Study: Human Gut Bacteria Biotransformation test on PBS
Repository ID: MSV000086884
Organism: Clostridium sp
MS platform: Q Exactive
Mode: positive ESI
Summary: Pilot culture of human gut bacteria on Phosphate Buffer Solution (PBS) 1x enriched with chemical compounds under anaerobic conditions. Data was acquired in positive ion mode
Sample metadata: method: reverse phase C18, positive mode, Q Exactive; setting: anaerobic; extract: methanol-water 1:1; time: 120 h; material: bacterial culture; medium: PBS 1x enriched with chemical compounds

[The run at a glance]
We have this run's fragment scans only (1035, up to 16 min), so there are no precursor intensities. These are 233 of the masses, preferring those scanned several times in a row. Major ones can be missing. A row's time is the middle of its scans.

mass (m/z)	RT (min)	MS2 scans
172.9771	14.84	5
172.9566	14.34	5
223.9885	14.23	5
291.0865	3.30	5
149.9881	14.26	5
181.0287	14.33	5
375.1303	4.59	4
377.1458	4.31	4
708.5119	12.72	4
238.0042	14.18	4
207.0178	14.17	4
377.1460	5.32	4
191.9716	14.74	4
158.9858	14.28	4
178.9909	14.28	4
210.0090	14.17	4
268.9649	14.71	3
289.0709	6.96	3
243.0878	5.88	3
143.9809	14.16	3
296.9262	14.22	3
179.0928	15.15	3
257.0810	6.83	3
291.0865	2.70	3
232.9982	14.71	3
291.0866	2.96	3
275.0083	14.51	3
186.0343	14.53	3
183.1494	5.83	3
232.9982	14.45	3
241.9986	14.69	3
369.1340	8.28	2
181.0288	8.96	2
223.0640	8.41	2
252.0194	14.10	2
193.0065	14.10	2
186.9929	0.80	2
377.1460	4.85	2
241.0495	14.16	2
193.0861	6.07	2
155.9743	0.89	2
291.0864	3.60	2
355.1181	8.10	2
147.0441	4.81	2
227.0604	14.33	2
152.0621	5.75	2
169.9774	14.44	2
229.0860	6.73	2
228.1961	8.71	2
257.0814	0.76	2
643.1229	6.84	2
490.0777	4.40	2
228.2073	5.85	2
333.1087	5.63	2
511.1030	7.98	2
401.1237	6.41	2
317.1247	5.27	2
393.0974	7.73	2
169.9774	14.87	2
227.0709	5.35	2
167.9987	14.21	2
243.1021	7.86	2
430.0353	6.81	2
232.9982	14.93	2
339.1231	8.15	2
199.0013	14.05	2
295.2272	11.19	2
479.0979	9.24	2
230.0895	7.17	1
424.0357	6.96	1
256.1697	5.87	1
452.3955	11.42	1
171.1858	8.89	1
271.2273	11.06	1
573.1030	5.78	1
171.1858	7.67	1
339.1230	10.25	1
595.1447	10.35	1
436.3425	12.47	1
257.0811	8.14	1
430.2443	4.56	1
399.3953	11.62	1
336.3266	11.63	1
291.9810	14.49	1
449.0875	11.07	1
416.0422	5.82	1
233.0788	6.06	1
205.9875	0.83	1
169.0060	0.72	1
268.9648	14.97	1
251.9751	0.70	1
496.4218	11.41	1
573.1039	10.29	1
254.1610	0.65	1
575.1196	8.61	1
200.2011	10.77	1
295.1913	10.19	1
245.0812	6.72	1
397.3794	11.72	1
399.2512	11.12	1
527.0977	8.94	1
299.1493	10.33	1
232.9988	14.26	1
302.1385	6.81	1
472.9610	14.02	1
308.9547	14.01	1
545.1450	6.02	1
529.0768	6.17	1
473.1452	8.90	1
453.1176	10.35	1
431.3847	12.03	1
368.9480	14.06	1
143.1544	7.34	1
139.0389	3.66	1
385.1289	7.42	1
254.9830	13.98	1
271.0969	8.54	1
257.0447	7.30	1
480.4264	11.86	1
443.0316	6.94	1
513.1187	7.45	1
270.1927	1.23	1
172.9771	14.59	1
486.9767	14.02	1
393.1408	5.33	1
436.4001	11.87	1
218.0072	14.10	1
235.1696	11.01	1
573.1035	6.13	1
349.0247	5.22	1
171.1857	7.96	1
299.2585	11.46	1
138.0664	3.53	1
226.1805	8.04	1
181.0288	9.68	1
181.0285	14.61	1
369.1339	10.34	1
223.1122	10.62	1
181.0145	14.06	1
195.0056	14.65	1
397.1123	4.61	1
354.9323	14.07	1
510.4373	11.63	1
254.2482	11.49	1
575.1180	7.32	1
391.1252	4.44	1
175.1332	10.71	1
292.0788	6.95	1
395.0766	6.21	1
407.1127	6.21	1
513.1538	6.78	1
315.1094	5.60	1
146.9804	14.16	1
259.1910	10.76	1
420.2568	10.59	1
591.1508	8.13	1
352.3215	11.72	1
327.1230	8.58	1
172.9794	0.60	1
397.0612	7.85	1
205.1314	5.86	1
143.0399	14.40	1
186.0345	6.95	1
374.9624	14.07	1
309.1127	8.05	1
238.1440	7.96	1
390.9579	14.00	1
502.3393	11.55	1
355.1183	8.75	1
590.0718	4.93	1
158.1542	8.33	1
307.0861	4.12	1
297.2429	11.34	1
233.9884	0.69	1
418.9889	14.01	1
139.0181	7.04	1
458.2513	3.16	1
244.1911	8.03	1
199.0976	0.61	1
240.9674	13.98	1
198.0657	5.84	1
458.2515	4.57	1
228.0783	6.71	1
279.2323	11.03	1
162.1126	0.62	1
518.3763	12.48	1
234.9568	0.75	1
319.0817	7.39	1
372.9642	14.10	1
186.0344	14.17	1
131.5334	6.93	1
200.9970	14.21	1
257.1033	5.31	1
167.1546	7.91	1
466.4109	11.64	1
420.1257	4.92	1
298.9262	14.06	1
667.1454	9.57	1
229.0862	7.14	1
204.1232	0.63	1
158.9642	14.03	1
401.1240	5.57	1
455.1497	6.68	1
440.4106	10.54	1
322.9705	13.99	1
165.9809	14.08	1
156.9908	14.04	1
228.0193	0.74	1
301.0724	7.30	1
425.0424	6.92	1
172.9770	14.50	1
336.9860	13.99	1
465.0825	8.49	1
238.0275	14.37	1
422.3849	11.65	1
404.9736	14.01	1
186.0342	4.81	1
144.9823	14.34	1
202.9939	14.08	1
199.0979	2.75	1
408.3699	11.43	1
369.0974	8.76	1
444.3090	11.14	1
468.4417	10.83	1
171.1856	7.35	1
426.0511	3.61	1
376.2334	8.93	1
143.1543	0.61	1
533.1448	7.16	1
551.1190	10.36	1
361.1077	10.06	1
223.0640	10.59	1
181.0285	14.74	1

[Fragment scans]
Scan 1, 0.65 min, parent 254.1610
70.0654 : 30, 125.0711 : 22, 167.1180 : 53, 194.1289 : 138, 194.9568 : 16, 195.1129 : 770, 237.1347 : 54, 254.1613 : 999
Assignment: [M+H]+ of C11H19N5O2; a weak lead is Verpacamide A, NC(N)=NCCCC1NC(=O)C2CCCN2C1=O or something close to it.
Peak assignments:
167.1180: C9H15N2O+
194.1289: C10H16N3O+
195.1129: C10H15N2O2+
237.1347: C11H17N4O2+
254.1613: C11H20N5O2+ (precursor)

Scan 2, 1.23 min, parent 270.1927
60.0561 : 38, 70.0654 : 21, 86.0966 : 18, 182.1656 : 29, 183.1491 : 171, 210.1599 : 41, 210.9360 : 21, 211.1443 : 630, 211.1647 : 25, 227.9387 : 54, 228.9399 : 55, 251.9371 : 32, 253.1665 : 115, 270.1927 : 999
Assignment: [M+H]+ of C12H23N5O2; a weak lead is cyclo(L-Leu-Arg), CC(C)CC1NC(=O)C(CCCNC(=N)N)NC1=O or something close to it.
Peak assignments:
182.1656: C10H20N3+
183.1491: C10H19N2O+
210.1599: C11H20N3O+
211.1443: C11H19N2O2+
253.1665: C12H21N4O2+
270.1927: C12H24N5O2+ (precursor)
Candidates for C12H23N5O2 [M+H]+, with the chance of each:
cyclo(L-Leu-Arg), CC(C)CC1NC(=O)C(CCCNC(=N)N)NC1=O, p=0.37
CCC(C)C1NC(=O)C(CCCNC(=N)N)NC1=O (in silico), p=0.07
not listed, p=0.56

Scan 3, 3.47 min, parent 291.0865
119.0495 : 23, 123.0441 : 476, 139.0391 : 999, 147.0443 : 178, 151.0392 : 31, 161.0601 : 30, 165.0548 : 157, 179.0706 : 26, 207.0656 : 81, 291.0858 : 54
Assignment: C15H14O6, seen as [M+H]+. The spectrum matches epicatechin, c1cc(C2Oc3cc(O)cc(O)c3CC2O)cc(O)c1O (MSI level 2). The isomer 3`,4,4`,5,7-Pentahydroxyflavan (Oc1cc(O)c2c(c1)OC(c1ccc(O)c(O)c1)CC2O) fits about as well.
Peak assignments:
119.0495: C8H7O+
123.0441: C7H7O2+
139.0391: C7H7O3+
147.0443: C9H7O2+
151.0392: C8H7O3+
161.0601: C10H9O2+
165.0548: C9H9O3+
179.0706: C10H11O3+
207.0656: C11H11O4+
291.0858: C15H15O6+ (precursor)

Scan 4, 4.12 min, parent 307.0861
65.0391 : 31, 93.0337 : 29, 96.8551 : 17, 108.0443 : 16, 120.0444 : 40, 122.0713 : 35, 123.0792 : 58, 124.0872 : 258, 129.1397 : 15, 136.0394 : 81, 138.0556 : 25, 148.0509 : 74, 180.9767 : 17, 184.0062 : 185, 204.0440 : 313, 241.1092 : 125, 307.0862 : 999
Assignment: Likely Cc1cc(C)nc(NS(=O)(=O)c2ccc(NC=O)cc2)n1 (C13H14N4O3S, [M+H]+).
Peak assignments:
65.0391: C5H5+
93.0337: C6H5O+
108.0443: C6H6NO+
120.0444: C7H6NO+ from *c1ccc(NC=O)cc1
122.0713: C6H8N3+ from *Nc1nc(C)cc(C)n1
123.0792: C6H9N3+•
124.0872: C6H10N3+ from *Nc1nc(C)cc(C)n1
136.0394: C7H6NO2+
138.0556: C7H8NO2+
148.0509: C7H6N3O+
184.0062: C7H6NO3S+ from *S(=O)(=O)c1ccc(NC=O)cc1
204.0440: C6H10N3O3S+
241.1092: C13H13N4O+
307.0862: C13H15N4O3S+ (precursor)
Candidates for C13H14N4O3S [M+H]+, with the chance of each:
Cc1cc(C)nc(NS(=O)(=O)c2ccc(NC=O)cc2)n1, p=0.73
not listed, p=0.27

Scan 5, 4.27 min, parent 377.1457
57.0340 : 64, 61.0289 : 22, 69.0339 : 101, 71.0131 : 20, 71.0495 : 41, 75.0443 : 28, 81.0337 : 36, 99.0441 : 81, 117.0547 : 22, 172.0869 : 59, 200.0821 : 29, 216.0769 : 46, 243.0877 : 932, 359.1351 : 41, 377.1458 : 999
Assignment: [M+H]+ of Riboflavin (C17H20N4O6); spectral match. Cc1cc2nc3c(=O)[nH]c(=O)nc-3n(CC(O)C(O)C(O)CO)c2cc1C.
Peak assignments:
57.0340: C3H5O+
61.0289: C2H5O2+
69.0339: C4H5O+
71.0131: C3H3O2+
71.0495: C4H7O+
75.0443: C3H7O2+
81.0337: C5H5O+
99.0441: C5H7O2+
117.0547: C5H9O3+
172.0869: C10H10N3+
200.0821: C11H10N3O+
216.0769: C11H10N3O2+
243.0877: C12H11N4O2+ from *n1c2nc(=O)[nH]c(=O)c-2nc2cc(C)c(C)cc21
359.1351: C17H19N4O5+
377.1458: C17H21N4O6+ (precursor)

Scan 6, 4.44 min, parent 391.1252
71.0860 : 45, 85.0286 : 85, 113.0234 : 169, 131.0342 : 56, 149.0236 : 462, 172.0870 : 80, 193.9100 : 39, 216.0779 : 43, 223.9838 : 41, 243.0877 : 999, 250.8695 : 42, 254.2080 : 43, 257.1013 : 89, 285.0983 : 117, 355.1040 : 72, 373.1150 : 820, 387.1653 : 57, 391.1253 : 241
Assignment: Tentatively Cc1cc2nc3c(=O)[nH]c(=O)nc-3n(CC(O)C(O)C(O)C(=O)O)c2cc1C (C17H18N4O7, [M+H]+).
Peak assignments:
71.0860: C5H11+
85.0286: C4H5O2+
113.0234: C5H5O3+
131.0342: C5H7O4+
149.0236: C8H5O3+
172.0870: C10H10N3+
243.0877: C12H11N4O2+
285.0983: C14H13N4O3+
355.1040: C17H15N4O5+
373.1150: C17H17N4O6+
391.1253: C17H19N4O7+ (precursor)
Candidates for C17H18N4O7 [M+H]+, with the chance of each:
Cc1cc2nc3c(=O)[nH]c(=O)nc-3n(CC(O)C(O)C(O)C(=O)O)c2cc1C, p=0.60
not listed, p=0.40

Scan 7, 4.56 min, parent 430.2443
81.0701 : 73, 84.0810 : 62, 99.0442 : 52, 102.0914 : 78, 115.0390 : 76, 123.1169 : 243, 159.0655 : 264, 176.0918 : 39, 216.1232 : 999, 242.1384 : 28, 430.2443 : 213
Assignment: Likely COC(=O)CCC(=O)OCCN1C(C)(C)CC(OC(=O)CCC(=O)OC)CC1(C)C (C21H35NO8, [M+H]+).
Peak assignments:
81.0701: C6H9+
84.0810: C5H10N+ tetrahydropyridinium (piperidine type)
99.0442: C5H7O2+
102.0914: C5H12NO+
115.0390: C5H7O3+ from *C(=O)CCC(=O)OC
123.1169: C9H15+
159.0655: C7H11O4+ from *CCOC(=O)CCC(=O)OC
216.1232: C10H18NO4+
430.2443: C21H36NO8+ (precursor)
Candidates for C21H35NO8 [M+H]+, with the chance of each:
COC(=O)CCC(=O)OCCN1C(C)(C)CC(OC(=O)CCC(=O)OC)CC1(C)C, p=0.78
not listed, p=0.22

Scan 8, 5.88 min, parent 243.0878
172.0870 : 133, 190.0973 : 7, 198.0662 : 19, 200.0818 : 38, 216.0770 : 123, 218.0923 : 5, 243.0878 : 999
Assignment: Putatively lumichrome (C12H10N4O2, [M+H]+): Oc1nc(O)c2nc3cc(C)c(C)cc3nc2n1.
Peak assignments:
172.0870: C10H10N3+
198.0662: C11H8N3O+
200.0818: C11H10N3O+
216.0770: C11H10N3O2+
243.0878: C12H11N4O2+ (precursor)

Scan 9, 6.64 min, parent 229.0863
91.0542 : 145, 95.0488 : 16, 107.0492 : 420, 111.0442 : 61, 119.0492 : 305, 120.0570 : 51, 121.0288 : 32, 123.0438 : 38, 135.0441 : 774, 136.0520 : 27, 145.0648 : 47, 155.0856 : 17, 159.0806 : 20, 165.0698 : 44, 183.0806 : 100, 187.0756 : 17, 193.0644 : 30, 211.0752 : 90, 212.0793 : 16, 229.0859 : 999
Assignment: Likely O=C1C=C(C=Cc2ccc(O)cc2)C=C(O)C1 (C14H12O3, [M+H]+).
Peak assignments:
91.0542: C7H7+ benzyl/tropylium
107.0492: C7H7O+
111.0442: C6H7O2+ from *C1=CC(=O)CC(O)=C1
119.0492: C8H7O+ from *C=Cc1ccc(O)cc1
121.0288: C7H5O2+
123.0438: C7H7O2+
135.0441: C8H7O2+ from *C=CC1=CC(=O)CC(O)=C1
145.0648: C10H9O+
165.0698: C13H9+
183.0806: C13H11O+
211.0752: C14H11O2+
229.0859: C14H13O3+ (precursor)
Candidates for C14H12O3 [M+H]+, with the chance of each:
O=C1C=C(C=Cc2ccc(O)cc2)C=C(O)C1, p=0.75
not listed, p=0.25

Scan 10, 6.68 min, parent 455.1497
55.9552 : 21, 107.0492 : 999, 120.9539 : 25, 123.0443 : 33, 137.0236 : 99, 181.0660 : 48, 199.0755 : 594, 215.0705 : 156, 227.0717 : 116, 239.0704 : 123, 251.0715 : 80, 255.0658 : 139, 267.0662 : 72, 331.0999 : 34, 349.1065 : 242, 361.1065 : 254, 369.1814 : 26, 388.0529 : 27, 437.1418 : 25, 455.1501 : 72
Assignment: Neutral formula C28H22O6 ([M+H]+); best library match epsilon-viniferin, SMILES Oc1ccc(C=Cc2cc(O)cc3c2C(c2cc(O)cc(O)c2)C(c2ccc(O)cc2)O3)cc1. No standard was run, so an isomer is possible.
Peak assignments:
107.0492: C7H7O+
123.0443: C7H7O2+
137.0236: C7H5O3+
199.0755: C13H11O2+
215.0705: C13H11O3+
239.0704: C15H11O3+
255.0658: C15H11O4+
267.0662: C16H11O4+
349.1065: C21H17O5+
361.1065: C22H17O5+
455.1501: C28H23O6+ (precursor)

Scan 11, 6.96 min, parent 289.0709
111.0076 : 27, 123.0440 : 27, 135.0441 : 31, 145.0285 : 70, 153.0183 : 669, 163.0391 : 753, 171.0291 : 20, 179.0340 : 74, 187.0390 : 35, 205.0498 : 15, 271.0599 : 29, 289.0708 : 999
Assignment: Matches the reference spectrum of Eriodictyol. Formula C15H12O6, ion [M+H]+, structure O=C1CC(c2ccc(O)c(O)c2)Oc2cc(O)cc(O)c21. The spectrum does not separate it from O=C1c2cc(O)cc(O)c2OCC1c1ccc(O)c(O)c1.
Peak assignments:
111.0076: C5H3O3+
123.0440: C7H7O2+
135.0441: C8H7O2+
145.0285: C9H5O2+
153.0183: C7H5O4+
163.0391: C9H7O3+
171.0291: C7H7O5+
179.0340: C9H7O4+
187.0390: C11H7O3+
205.0498: C11H9O4+
271.0599: C15H11O5+
289.0708: C15H13O6+ (precursor)

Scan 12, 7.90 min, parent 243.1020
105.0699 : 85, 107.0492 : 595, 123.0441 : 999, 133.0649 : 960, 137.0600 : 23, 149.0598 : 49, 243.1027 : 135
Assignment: Equol, C15H14O3, [M+H]+, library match (level 2). SMILES Oc1ccc(C2COc3cc(O)ccc3C2)cc1.
Peak assignments:
105.0699: C8H9+
107.0492: C7H7O+ hydroxybenzyl
123.0441: C7H7O2+
133.0649: C9H9O+
137.0600: C8H9O2+
149.0598: C9H9O2+ from *C1COc2cc(O)ccc2C1
243.1027: C15H15O3+ (precursor)

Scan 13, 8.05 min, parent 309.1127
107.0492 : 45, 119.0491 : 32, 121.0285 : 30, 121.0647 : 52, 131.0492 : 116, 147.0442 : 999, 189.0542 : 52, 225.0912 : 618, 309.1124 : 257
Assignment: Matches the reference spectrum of Bisdemethoxycurcumin. Formula C19H16O4, ion [M+H]+, structure O=C(C=Cc1ccc(O)cc1)CC(=O)C=Cc1ccc(O)cc1. Alternative with the same formula: 5-hydroxy-1,7-bis(4-hydroxyphenyl)hepta-1,4,6-trien-3-one (O=C(C=Cc1ccc(O)cc1)C=C(O)C=Cc1ccc(O)cc1).
Peak assignments:
107.0492: C7H7O+
119.0491: C8H7O+
121.0285: C7H5O2+
121.0647: C8H9O+
131.0492: C9H7O+
147.0442: C9H7O2+
189.0542: C11H9O3+
225.0912: C15H13O2+
309.1124: C19H17O4+ (precursor)

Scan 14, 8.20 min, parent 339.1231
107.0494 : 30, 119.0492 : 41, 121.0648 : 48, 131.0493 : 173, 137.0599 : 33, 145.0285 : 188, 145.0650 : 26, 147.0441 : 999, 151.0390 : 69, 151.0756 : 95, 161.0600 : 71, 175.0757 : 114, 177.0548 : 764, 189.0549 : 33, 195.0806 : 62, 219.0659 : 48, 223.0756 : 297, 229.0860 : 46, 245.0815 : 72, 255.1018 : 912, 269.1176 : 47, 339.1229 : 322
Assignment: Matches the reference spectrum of Demethoxycurcumin. Formula C20H18O5, ion [M+H]+, structure COc1cc(C=CC(=O)CC(=O)C=Cc2ccc(O)cc2)ccc1O.
Peak assignments:
107.0494: C7H7O+
119.0492: C8H7O+ from *C=Cc1ccc(O)cc1
121.0648: C8H9O+ from *C=Cc1ccc(O)cc1
131.0493: C9H7O+
137.0599: C8H9O2+
145.0285: C9H5O2+
145.0650: C10H9O+
147.0441: C9H7O2+ coumaroyl acylium
151.0390: C8H7O3+
151.0756: C9H11O2+
161.0600: C10H9O2+ from *CC(=O)C=Cc1ccc(O)cc1
175.0757: C11H11O2+
177.0548: C10H9O3+ feruloyl acylium
189.0549: C11H9O3+
195.0806: C14H11O+
219.0659: C12H11O4+ from *C(=O)CC(=O)C=Cc1ccc(O)c(OC)c1
223.0756: C15H11O2+
229.0860: C14H13O3+
255.1018: C16H15O3+
269.1176: C17H17O3+
339.1229: C20H19O5+ (precursor)

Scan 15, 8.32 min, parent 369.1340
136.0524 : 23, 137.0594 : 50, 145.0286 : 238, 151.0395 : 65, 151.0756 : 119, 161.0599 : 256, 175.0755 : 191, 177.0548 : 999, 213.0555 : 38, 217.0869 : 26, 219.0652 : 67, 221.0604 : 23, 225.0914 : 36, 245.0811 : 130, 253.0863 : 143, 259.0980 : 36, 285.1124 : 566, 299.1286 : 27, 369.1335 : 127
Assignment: [M+H]+ of curcumin (C21H20O6); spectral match. COc1cc(C=CC(=O)CC(=O)C=Cc2ccc(O)c(OC)c2)ccc1O The spectrum does not separate it from COc1ccc(C=CC(=O)CC(=O)C=Cc2cccc(O)c2OC)cc1O.
Peak assignments:
137.0594: C8H9O2+
145.0286: C9H5O2+
151.0395: C8H7O3+
151.0756: C9H11O2+
161.0599: C10H9O2+
175.0755: C11H11O2+
177.0548: C10H9O3+
213.0555: C13H9O3+
217.0869: C13H13O3+
219.0652: C12H11O4+
221.0604: C15H9O2+
225.0914: C15H13O2+
245.0811: C14H13O4+
253.0863: C16H13O3+
285.1124: C17H17O4+
299.1286: C18H19O4+
369.1335: C21H21O6+ (precursor)

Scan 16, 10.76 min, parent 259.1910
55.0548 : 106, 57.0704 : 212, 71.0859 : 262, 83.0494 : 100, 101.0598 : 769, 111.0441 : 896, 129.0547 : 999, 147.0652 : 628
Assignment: [M+H]+ of C14H26O4; probably Mono(2-ethylhexyl) adipate, CCCCC(CC)COC(=O)CCCCC(=O)O or a near isomer.
Peak assignments:
55.0548: C4H7+
57.0704: C4H9+
71.0859: C5H11+
83.0494: C5H7O+
101.0598: C5H9O2+
111.0441: C6H7O2+
129.0547: C6H9O3+
147.0652: C6H11O4+
Candidates for C14H26O4 [M+H]+, with the chance of each:
Mono(2-ethylhexyl) adipate, CCCCC(CC)COC(=O)CCCCC(=O)O, p=0.40
Diisobutyl adipate, CC(C)COC(=O)CCCCC(=O)OCC(C)C, p=0.04
not listed, p=0.56

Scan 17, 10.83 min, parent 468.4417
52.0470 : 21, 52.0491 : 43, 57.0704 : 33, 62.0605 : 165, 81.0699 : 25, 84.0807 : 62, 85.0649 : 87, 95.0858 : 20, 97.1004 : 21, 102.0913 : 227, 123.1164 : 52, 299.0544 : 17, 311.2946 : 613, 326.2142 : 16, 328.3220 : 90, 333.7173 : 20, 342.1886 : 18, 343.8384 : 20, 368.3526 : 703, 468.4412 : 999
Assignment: [M+H]+ of C29H57NO3; probably CCCCCCCCCCCCCCCCCC(=O)OCCN1C(C)(C)CC(O)CC1(C)C or a near isomer.
Peak assignments:
57.0704: C4H9+
62.0605: C2H8NO+
84.0807: C5H10N+
85.0649: C5H9O+
102.0913: C5H12NO+
123.1164: C9H15+
311.2946: C20H39O2+
328.3220: C20H42NO2+
368.3526: C23H46NO2+
468.4412: C29H58NO3+ (precursor)

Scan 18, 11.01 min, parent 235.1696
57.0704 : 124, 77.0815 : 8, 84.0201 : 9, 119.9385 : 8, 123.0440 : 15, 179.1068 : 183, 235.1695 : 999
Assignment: Likely 3,5-Ditert-butyl-4-hydroxybenzaldehyde, CC(C)(C)c1cc(C=O)cc(C(C)(C)C)c1O (C15H22O2, [M+H]+).
Peak assignments:
57.0704: C4H9+ from *C(C)(C)C
123.0440: C7H7O2+
179.1068: C11H15O2+ from *c1cc(C=O)cc(C(C)(C)C)c1O
235.1695: C15H23O2+ (precursor)
Candidates for C15H22O2 [M+H]+, with the chance of each:
3,5-Ditert-butyl-4-hydroxybenzaldehyde, CC(C)(C)c1cc(C=O)cc(C(C)(C)C)c1O, p=0.88
3,5-Di-tert-butylsalicylaldehyde, CC(C)(C)c1cc(C=O)c(O)c(C(C)(C)C)c1, p=0.06
not listed, p=0.06

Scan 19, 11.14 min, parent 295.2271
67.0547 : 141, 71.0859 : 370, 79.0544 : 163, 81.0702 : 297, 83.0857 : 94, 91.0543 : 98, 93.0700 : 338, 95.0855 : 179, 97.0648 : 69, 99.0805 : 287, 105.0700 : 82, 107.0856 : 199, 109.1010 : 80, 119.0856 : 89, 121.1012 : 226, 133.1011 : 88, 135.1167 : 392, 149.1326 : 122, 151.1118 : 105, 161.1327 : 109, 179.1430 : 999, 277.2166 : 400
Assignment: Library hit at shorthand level: FA 18:3;O | C18H30O3 | [M+H]+. Only the carbons, unsaturation and extra oxygens of the chain are known.
Peak assignments:
67.0547: C5H7+
71.0859: C5H11+
79.0544: C6H7+
81.0702: C6H9+
83.0857: C6H11+
91.0543: C7H7+
93.0700: C7H9+
95.0855: C7H11+
97.0648: C6H9O+
99.0805: C6H11O+
105.0700: C8H9+
107.0856: C8H11+
109.1010: C8H13+
119.0856: C9H11+
121.1012: C9H13+
133.1011: C10H13+
135.1167: C10H15+
149.1326: C11H17+
151.1118: C10H15O+
161.1327: C12H17+
179.1430: C12H19O+
277.2166: C18H29O2+

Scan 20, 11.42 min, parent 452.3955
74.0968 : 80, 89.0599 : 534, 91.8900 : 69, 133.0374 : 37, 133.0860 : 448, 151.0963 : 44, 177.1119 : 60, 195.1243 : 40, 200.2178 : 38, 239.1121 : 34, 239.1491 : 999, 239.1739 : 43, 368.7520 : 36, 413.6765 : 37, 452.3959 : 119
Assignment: [M+NH4]+ of C24H50O6; probably CCCCCCCCCCCCCCOCCOCCOCCOCCOCCO or a near isomer. Class: Organooxygen compounds.
Peak assignments:
151.0963: C6H15O4+
239.1491: C10H23O6+
452.3959: C24H54NO6+ (precursor)

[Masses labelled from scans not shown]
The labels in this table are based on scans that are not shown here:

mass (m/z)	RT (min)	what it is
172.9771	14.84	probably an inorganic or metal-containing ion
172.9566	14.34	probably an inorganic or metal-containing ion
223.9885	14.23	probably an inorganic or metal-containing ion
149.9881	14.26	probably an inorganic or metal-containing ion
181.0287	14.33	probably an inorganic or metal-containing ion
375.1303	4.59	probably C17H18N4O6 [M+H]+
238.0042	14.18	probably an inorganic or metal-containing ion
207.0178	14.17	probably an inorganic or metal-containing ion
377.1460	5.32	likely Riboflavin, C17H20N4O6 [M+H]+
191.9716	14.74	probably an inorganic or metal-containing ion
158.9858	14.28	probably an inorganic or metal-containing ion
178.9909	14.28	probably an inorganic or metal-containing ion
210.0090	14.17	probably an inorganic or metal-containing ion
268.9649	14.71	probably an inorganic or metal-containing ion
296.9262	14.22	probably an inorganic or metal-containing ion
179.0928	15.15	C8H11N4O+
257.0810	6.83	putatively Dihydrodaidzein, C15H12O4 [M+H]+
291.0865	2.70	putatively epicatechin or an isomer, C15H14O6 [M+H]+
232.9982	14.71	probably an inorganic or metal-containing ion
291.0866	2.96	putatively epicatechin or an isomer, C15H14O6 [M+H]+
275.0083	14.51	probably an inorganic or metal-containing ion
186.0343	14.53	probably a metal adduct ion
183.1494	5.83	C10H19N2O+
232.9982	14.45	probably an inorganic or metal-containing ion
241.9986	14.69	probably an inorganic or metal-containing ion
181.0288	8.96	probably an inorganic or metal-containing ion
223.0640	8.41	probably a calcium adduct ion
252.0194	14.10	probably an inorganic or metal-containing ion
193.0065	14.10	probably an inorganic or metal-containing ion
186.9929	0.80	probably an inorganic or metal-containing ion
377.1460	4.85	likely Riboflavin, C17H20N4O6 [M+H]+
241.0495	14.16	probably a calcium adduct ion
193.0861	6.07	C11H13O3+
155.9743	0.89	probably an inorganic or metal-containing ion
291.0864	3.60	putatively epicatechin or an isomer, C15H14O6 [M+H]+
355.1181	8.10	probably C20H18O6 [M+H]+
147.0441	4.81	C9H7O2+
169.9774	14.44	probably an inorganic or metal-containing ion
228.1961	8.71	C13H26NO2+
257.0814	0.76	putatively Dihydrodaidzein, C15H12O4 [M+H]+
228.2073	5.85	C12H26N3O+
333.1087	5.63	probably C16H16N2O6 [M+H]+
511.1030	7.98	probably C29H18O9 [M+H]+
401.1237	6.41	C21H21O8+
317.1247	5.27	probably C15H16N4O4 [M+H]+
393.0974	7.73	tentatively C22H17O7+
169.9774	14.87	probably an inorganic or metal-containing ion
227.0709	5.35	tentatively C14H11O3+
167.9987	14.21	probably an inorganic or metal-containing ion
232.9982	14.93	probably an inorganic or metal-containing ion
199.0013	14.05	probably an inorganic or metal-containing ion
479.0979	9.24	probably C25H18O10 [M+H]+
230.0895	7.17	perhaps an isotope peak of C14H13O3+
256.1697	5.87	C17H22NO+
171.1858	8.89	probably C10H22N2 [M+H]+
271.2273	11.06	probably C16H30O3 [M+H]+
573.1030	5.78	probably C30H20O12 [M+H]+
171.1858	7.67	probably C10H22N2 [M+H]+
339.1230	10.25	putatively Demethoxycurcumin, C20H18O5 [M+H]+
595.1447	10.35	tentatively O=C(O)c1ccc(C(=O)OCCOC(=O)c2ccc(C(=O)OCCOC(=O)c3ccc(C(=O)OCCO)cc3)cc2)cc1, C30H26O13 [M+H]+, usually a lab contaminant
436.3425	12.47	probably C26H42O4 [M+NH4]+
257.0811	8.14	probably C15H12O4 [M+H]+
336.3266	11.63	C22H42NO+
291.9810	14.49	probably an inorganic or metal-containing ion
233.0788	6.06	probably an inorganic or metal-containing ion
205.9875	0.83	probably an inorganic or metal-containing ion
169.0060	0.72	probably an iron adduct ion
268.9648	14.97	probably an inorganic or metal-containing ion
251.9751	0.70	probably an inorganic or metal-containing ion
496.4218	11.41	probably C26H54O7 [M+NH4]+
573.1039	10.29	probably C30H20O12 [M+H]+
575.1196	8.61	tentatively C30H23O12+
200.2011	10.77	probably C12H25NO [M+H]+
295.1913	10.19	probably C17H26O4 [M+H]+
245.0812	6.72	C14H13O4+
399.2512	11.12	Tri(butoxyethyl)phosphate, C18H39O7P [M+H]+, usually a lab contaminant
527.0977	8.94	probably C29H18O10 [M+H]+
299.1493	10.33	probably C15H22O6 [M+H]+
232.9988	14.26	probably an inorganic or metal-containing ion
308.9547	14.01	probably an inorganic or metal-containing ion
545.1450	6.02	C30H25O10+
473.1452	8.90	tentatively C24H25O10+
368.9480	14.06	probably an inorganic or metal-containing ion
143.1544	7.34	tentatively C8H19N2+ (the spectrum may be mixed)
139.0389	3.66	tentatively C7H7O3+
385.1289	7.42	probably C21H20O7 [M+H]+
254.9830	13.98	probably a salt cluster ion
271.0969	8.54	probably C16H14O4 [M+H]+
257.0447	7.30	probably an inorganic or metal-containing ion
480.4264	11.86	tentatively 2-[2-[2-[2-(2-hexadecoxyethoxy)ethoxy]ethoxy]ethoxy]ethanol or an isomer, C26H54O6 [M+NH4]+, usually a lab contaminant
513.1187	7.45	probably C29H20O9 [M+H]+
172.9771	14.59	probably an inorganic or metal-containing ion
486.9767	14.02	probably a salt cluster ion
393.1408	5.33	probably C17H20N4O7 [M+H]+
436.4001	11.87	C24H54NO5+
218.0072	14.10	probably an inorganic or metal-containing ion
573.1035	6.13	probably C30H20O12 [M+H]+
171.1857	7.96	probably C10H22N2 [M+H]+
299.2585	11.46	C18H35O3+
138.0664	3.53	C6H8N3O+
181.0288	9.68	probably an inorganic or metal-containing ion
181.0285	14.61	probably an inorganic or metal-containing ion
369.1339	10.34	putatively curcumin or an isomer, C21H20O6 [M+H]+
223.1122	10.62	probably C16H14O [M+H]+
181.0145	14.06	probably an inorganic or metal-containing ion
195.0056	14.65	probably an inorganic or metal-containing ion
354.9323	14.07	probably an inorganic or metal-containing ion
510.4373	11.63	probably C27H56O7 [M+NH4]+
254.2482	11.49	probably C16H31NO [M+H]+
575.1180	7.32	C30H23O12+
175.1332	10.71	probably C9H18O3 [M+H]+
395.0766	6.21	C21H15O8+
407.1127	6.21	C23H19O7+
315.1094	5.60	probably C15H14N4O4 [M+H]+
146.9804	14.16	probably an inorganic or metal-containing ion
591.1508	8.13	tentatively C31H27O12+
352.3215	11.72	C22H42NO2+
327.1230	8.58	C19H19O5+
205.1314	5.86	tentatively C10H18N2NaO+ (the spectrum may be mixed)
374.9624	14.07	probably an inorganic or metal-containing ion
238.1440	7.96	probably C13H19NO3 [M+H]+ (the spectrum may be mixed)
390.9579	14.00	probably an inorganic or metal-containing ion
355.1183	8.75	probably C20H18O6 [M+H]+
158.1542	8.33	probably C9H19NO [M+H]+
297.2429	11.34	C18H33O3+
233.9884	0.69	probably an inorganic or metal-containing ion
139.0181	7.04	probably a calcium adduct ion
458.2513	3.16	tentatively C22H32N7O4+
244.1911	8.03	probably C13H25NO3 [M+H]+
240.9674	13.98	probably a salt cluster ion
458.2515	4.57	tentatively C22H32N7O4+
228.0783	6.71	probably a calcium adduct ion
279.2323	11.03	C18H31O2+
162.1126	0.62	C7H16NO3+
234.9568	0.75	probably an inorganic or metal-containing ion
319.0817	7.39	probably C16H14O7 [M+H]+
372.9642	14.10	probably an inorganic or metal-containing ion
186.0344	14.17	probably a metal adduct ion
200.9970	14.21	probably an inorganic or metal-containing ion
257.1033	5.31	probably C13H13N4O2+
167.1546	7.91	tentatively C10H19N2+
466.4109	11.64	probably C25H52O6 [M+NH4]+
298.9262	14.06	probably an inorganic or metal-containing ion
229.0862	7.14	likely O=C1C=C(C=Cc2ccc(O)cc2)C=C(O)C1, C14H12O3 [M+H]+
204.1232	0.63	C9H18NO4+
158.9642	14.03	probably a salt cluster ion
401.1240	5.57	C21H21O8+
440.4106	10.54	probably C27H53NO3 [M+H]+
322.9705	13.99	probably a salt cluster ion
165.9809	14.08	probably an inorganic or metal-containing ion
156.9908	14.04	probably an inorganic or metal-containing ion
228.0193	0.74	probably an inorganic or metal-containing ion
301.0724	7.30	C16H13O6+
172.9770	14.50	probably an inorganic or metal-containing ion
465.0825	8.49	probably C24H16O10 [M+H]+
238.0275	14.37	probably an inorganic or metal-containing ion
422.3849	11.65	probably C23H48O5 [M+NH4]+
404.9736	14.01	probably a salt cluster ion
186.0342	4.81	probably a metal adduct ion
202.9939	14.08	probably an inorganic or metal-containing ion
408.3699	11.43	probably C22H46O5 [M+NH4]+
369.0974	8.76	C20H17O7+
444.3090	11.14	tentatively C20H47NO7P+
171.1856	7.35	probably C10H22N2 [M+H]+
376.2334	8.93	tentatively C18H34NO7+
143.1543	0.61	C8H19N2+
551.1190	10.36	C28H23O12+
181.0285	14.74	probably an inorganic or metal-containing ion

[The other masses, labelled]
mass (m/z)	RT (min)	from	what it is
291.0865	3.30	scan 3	putatively epicatechin or an isomer, C15H14O6 [M+H]+
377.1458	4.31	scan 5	putatively Riboflavin, C17H20N4O6 [M+H]+
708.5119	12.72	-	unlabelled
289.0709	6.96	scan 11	putatively Eriodictyol or an isomer, C15H12O6 [M+H]+
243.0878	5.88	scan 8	putatively lumichrome, C12H10N4O2 [M+H]+
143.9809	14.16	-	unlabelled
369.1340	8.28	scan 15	putatively curcumin or an isomer, C21H20O6 [M+H]+
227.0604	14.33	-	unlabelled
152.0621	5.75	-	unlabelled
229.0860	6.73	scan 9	likely O=C1C=C(C=Cc2ccc(O)cc2)C=C(O)C1, C14H12O3 [M+H]+
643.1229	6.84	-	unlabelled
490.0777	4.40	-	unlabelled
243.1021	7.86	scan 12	putatively Equol, C15H14O3 [M+H]+
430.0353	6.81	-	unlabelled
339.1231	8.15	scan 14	putatively Demethoxycurcumin, C20H18O5 [M+H]+
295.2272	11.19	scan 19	putatively FA 18:3;O, C18H30O3 [M+H]+
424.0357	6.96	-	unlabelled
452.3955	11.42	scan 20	likely CCCCCCCCCCCCCCOCCOCCOCCOCCOCCO or an isomer, C24H50O6 [M+NH4]+, usually a lab contaminant
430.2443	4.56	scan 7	likely COC(=O)CCC(=O)OCCN1C(C)(C)CC(OC(=O)CCC(=O)OC)CC1(C)C, C21H35NO8 [M+H]+, usually a lab contaminant
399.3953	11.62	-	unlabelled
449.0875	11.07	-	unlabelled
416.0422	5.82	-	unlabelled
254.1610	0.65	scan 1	tentatively Verpacamide A or an isomer, C11H19N5O2 [M+H]+
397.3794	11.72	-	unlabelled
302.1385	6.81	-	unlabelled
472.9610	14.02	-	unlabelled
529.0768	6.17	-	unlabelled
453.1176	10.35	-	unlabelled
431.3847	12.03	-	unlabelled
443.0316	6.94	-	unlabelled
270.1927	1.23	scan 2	tentatively cyclo(L-Leu-Arg) or an isomer, C12H23N5O2 [M+H]+
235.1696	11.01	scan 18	likely 3,5-Ditert-butyl-4-hydroxybenzaldehyde, C15H22O2 [M+H]+, usually a lab contaminant
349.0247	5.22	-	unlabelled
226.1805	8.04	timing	probably [M+H-H2O]+ of the molecule that gives 244.1911 (C13H25NO3)
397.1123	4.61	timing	probably [M+Na]+ of the molecule that gives 375.1303 (C17H18N4O6)
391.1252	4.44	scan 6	tentatively Cc1cc2nc3c(=O)[nH]c(=O)nc-3n(CC(O)C(O)C(O)C(=O)O)c2cc1C, C17H18N4O7 [M+H]+
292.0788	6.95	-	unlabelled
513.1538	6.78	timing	probably [2M+H]+ of the molecule that gives 257.0810 (putatively Dihydrodaidzein)
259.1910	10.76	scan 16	likely Mono(2-ethylhexyl) adipate or an isomer, C14H26O4 [M+H]+, usually a lab contaminant
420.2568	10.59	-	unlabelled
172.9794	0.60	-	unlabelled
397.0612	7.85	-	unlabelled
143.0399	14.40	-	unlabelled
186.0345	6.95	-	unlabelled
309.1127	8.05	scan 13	putatively Bisdemethoxycurcumin or an isomer, C19H16O4 [M+H]+
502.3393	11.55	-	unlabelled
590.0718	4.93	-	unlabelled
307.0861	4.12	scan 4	likely Cc1cc(C)nc(NS(=O)(=O)c2ccc(NC=O)cc2)n1, C13H14N4O3S [M+H]+
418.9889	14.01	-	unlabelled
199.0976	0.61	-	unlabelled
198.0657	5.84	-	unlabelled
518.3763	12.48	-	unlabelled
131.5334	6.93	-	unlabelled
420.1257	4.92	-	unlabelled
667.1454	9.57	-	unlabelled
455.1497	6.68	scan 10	putatively epsilon-viniferin, C28H22O6 [M+H]+
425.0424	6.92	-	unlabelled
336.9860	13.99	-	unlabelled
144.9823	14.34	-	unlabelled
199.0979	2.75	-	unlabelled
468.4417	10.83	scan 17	likely CCCCCCCCCCCCCCCCCC(=O)OCCN1C(C)(C)CC(O)CC1(C)C or an isomer, C29H57NO3 [M+H]+, usually a lab contaminant
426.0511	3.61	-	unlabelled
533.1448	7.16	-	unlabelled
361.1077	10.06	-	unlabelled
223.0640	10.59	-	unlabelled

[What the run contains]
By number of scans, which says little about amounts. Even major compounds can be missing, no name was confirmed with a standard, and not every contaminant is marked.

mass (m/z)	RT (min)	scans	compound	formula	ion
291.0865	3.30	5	putatively epicatechin or an isomer	C15H14O6	[M+H]+
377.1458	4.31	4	putatively Riboflavin	C17H20N4O6	[M+H]+
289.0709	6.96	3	putatively Eriodictyol or an isomer	C15H12O6	[M+H]+
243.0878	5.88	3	putatively lumichrome	C12H10N4O2	[M+H]+
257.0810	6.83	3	putatively Dihydrodaidzein	C15H12O4	[M+H]+
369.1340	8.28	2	putatively curcumin or an isomer	C21H20O6	[M+H]+
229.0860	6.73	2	likely O=C1C=C(C=Cc2ccc(O)cc2)C=C(O)C1	C14H12O3	[M+H]+
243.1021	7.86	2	putatively Equol	C15H14O3	[M+H]+
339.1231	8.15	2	putatively Demethoxycurcumin	C20H18O5	[M+H]+
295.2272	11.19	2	putatively FA 18:3;O	C18H30O3	[M+H]+
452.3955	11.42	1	likely CCCCCCCCCCCCCCOCCOCCOCCOCCOCCO or an isomer, usually a lab contaminant	C24H50O6	[M+NH4]+
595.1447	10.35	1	tentatively O=C(O)c1ccc(C(=O)OCCOC(=O)c2ccc(C(=O)OCCOC(=O)c3ccc(C(=O)OCCO)cc3)cc2)cc1, usually a lab contaminant	C30H26O13	[M+H]+
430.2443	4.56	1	likely COC(=O)CCC(=O)OCCN1C(C)(C)CC(OC(=O)CCC(=O)OC)CC1(C)C, usually a lab contaminant	C21H35NO8	[M+H]+
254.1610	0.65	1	tentatively Verpacamide A or an isomer	C11H19N5O2	[M+H]+
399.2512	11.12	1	Tri(butoxyethyl)phosphate, usually a lab contaminant	C18H39O7P	[M+H]+
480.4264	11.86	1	tentatively 2-[2-[2-[2-(2-hexadecoxyethoxy)ethoxy]ethoxy]ethoxy]ethanol or an isomer, usually a lab contaminant	C26H54O6	[M+NH4]+
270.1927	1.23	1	tentatively cyclo(L-Leu-Arg) or an isomer	C12H23N5O2	[M+H]+
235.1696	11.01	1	likely 3,5-Ditert-butyl-4-hydroxybenzaldehyde, usually a lab contaminant	C15H22O2	[M+H]+
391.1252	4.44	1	tentatively Cc1cc2nc3c(=O)[nH]c(=O)nc-3n(CC(O)C(O)C(O)C(=O)O)c2cc1C	C17H18N4O7	[M+H]+
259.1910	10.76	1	likely Mono(2-ethylhexyl) adipate or an isomer, usually a lab contaminant	C14H26O4	[M+H]+
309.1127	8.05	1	putatively Bisdemethoxycurcumin or an isomer	C19H16O4	[M+H]+
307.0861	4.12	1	likely Cc1cc(C)nc(NS(=O)(=O)c2ccc(NC=O)cc2)n1	C13H14N4O3S	[M+H]+
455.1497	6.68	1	putatively epsilon-viniferin	C28H22O6	[M+H]+
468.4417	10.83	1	likely CCCCCCCCCCCCCCCCCC(=O)OCCN1C(C)(C)CC(O)CC1(C)C or an isomer, usually a lab contaminant	C29H57NO3	[M+H]+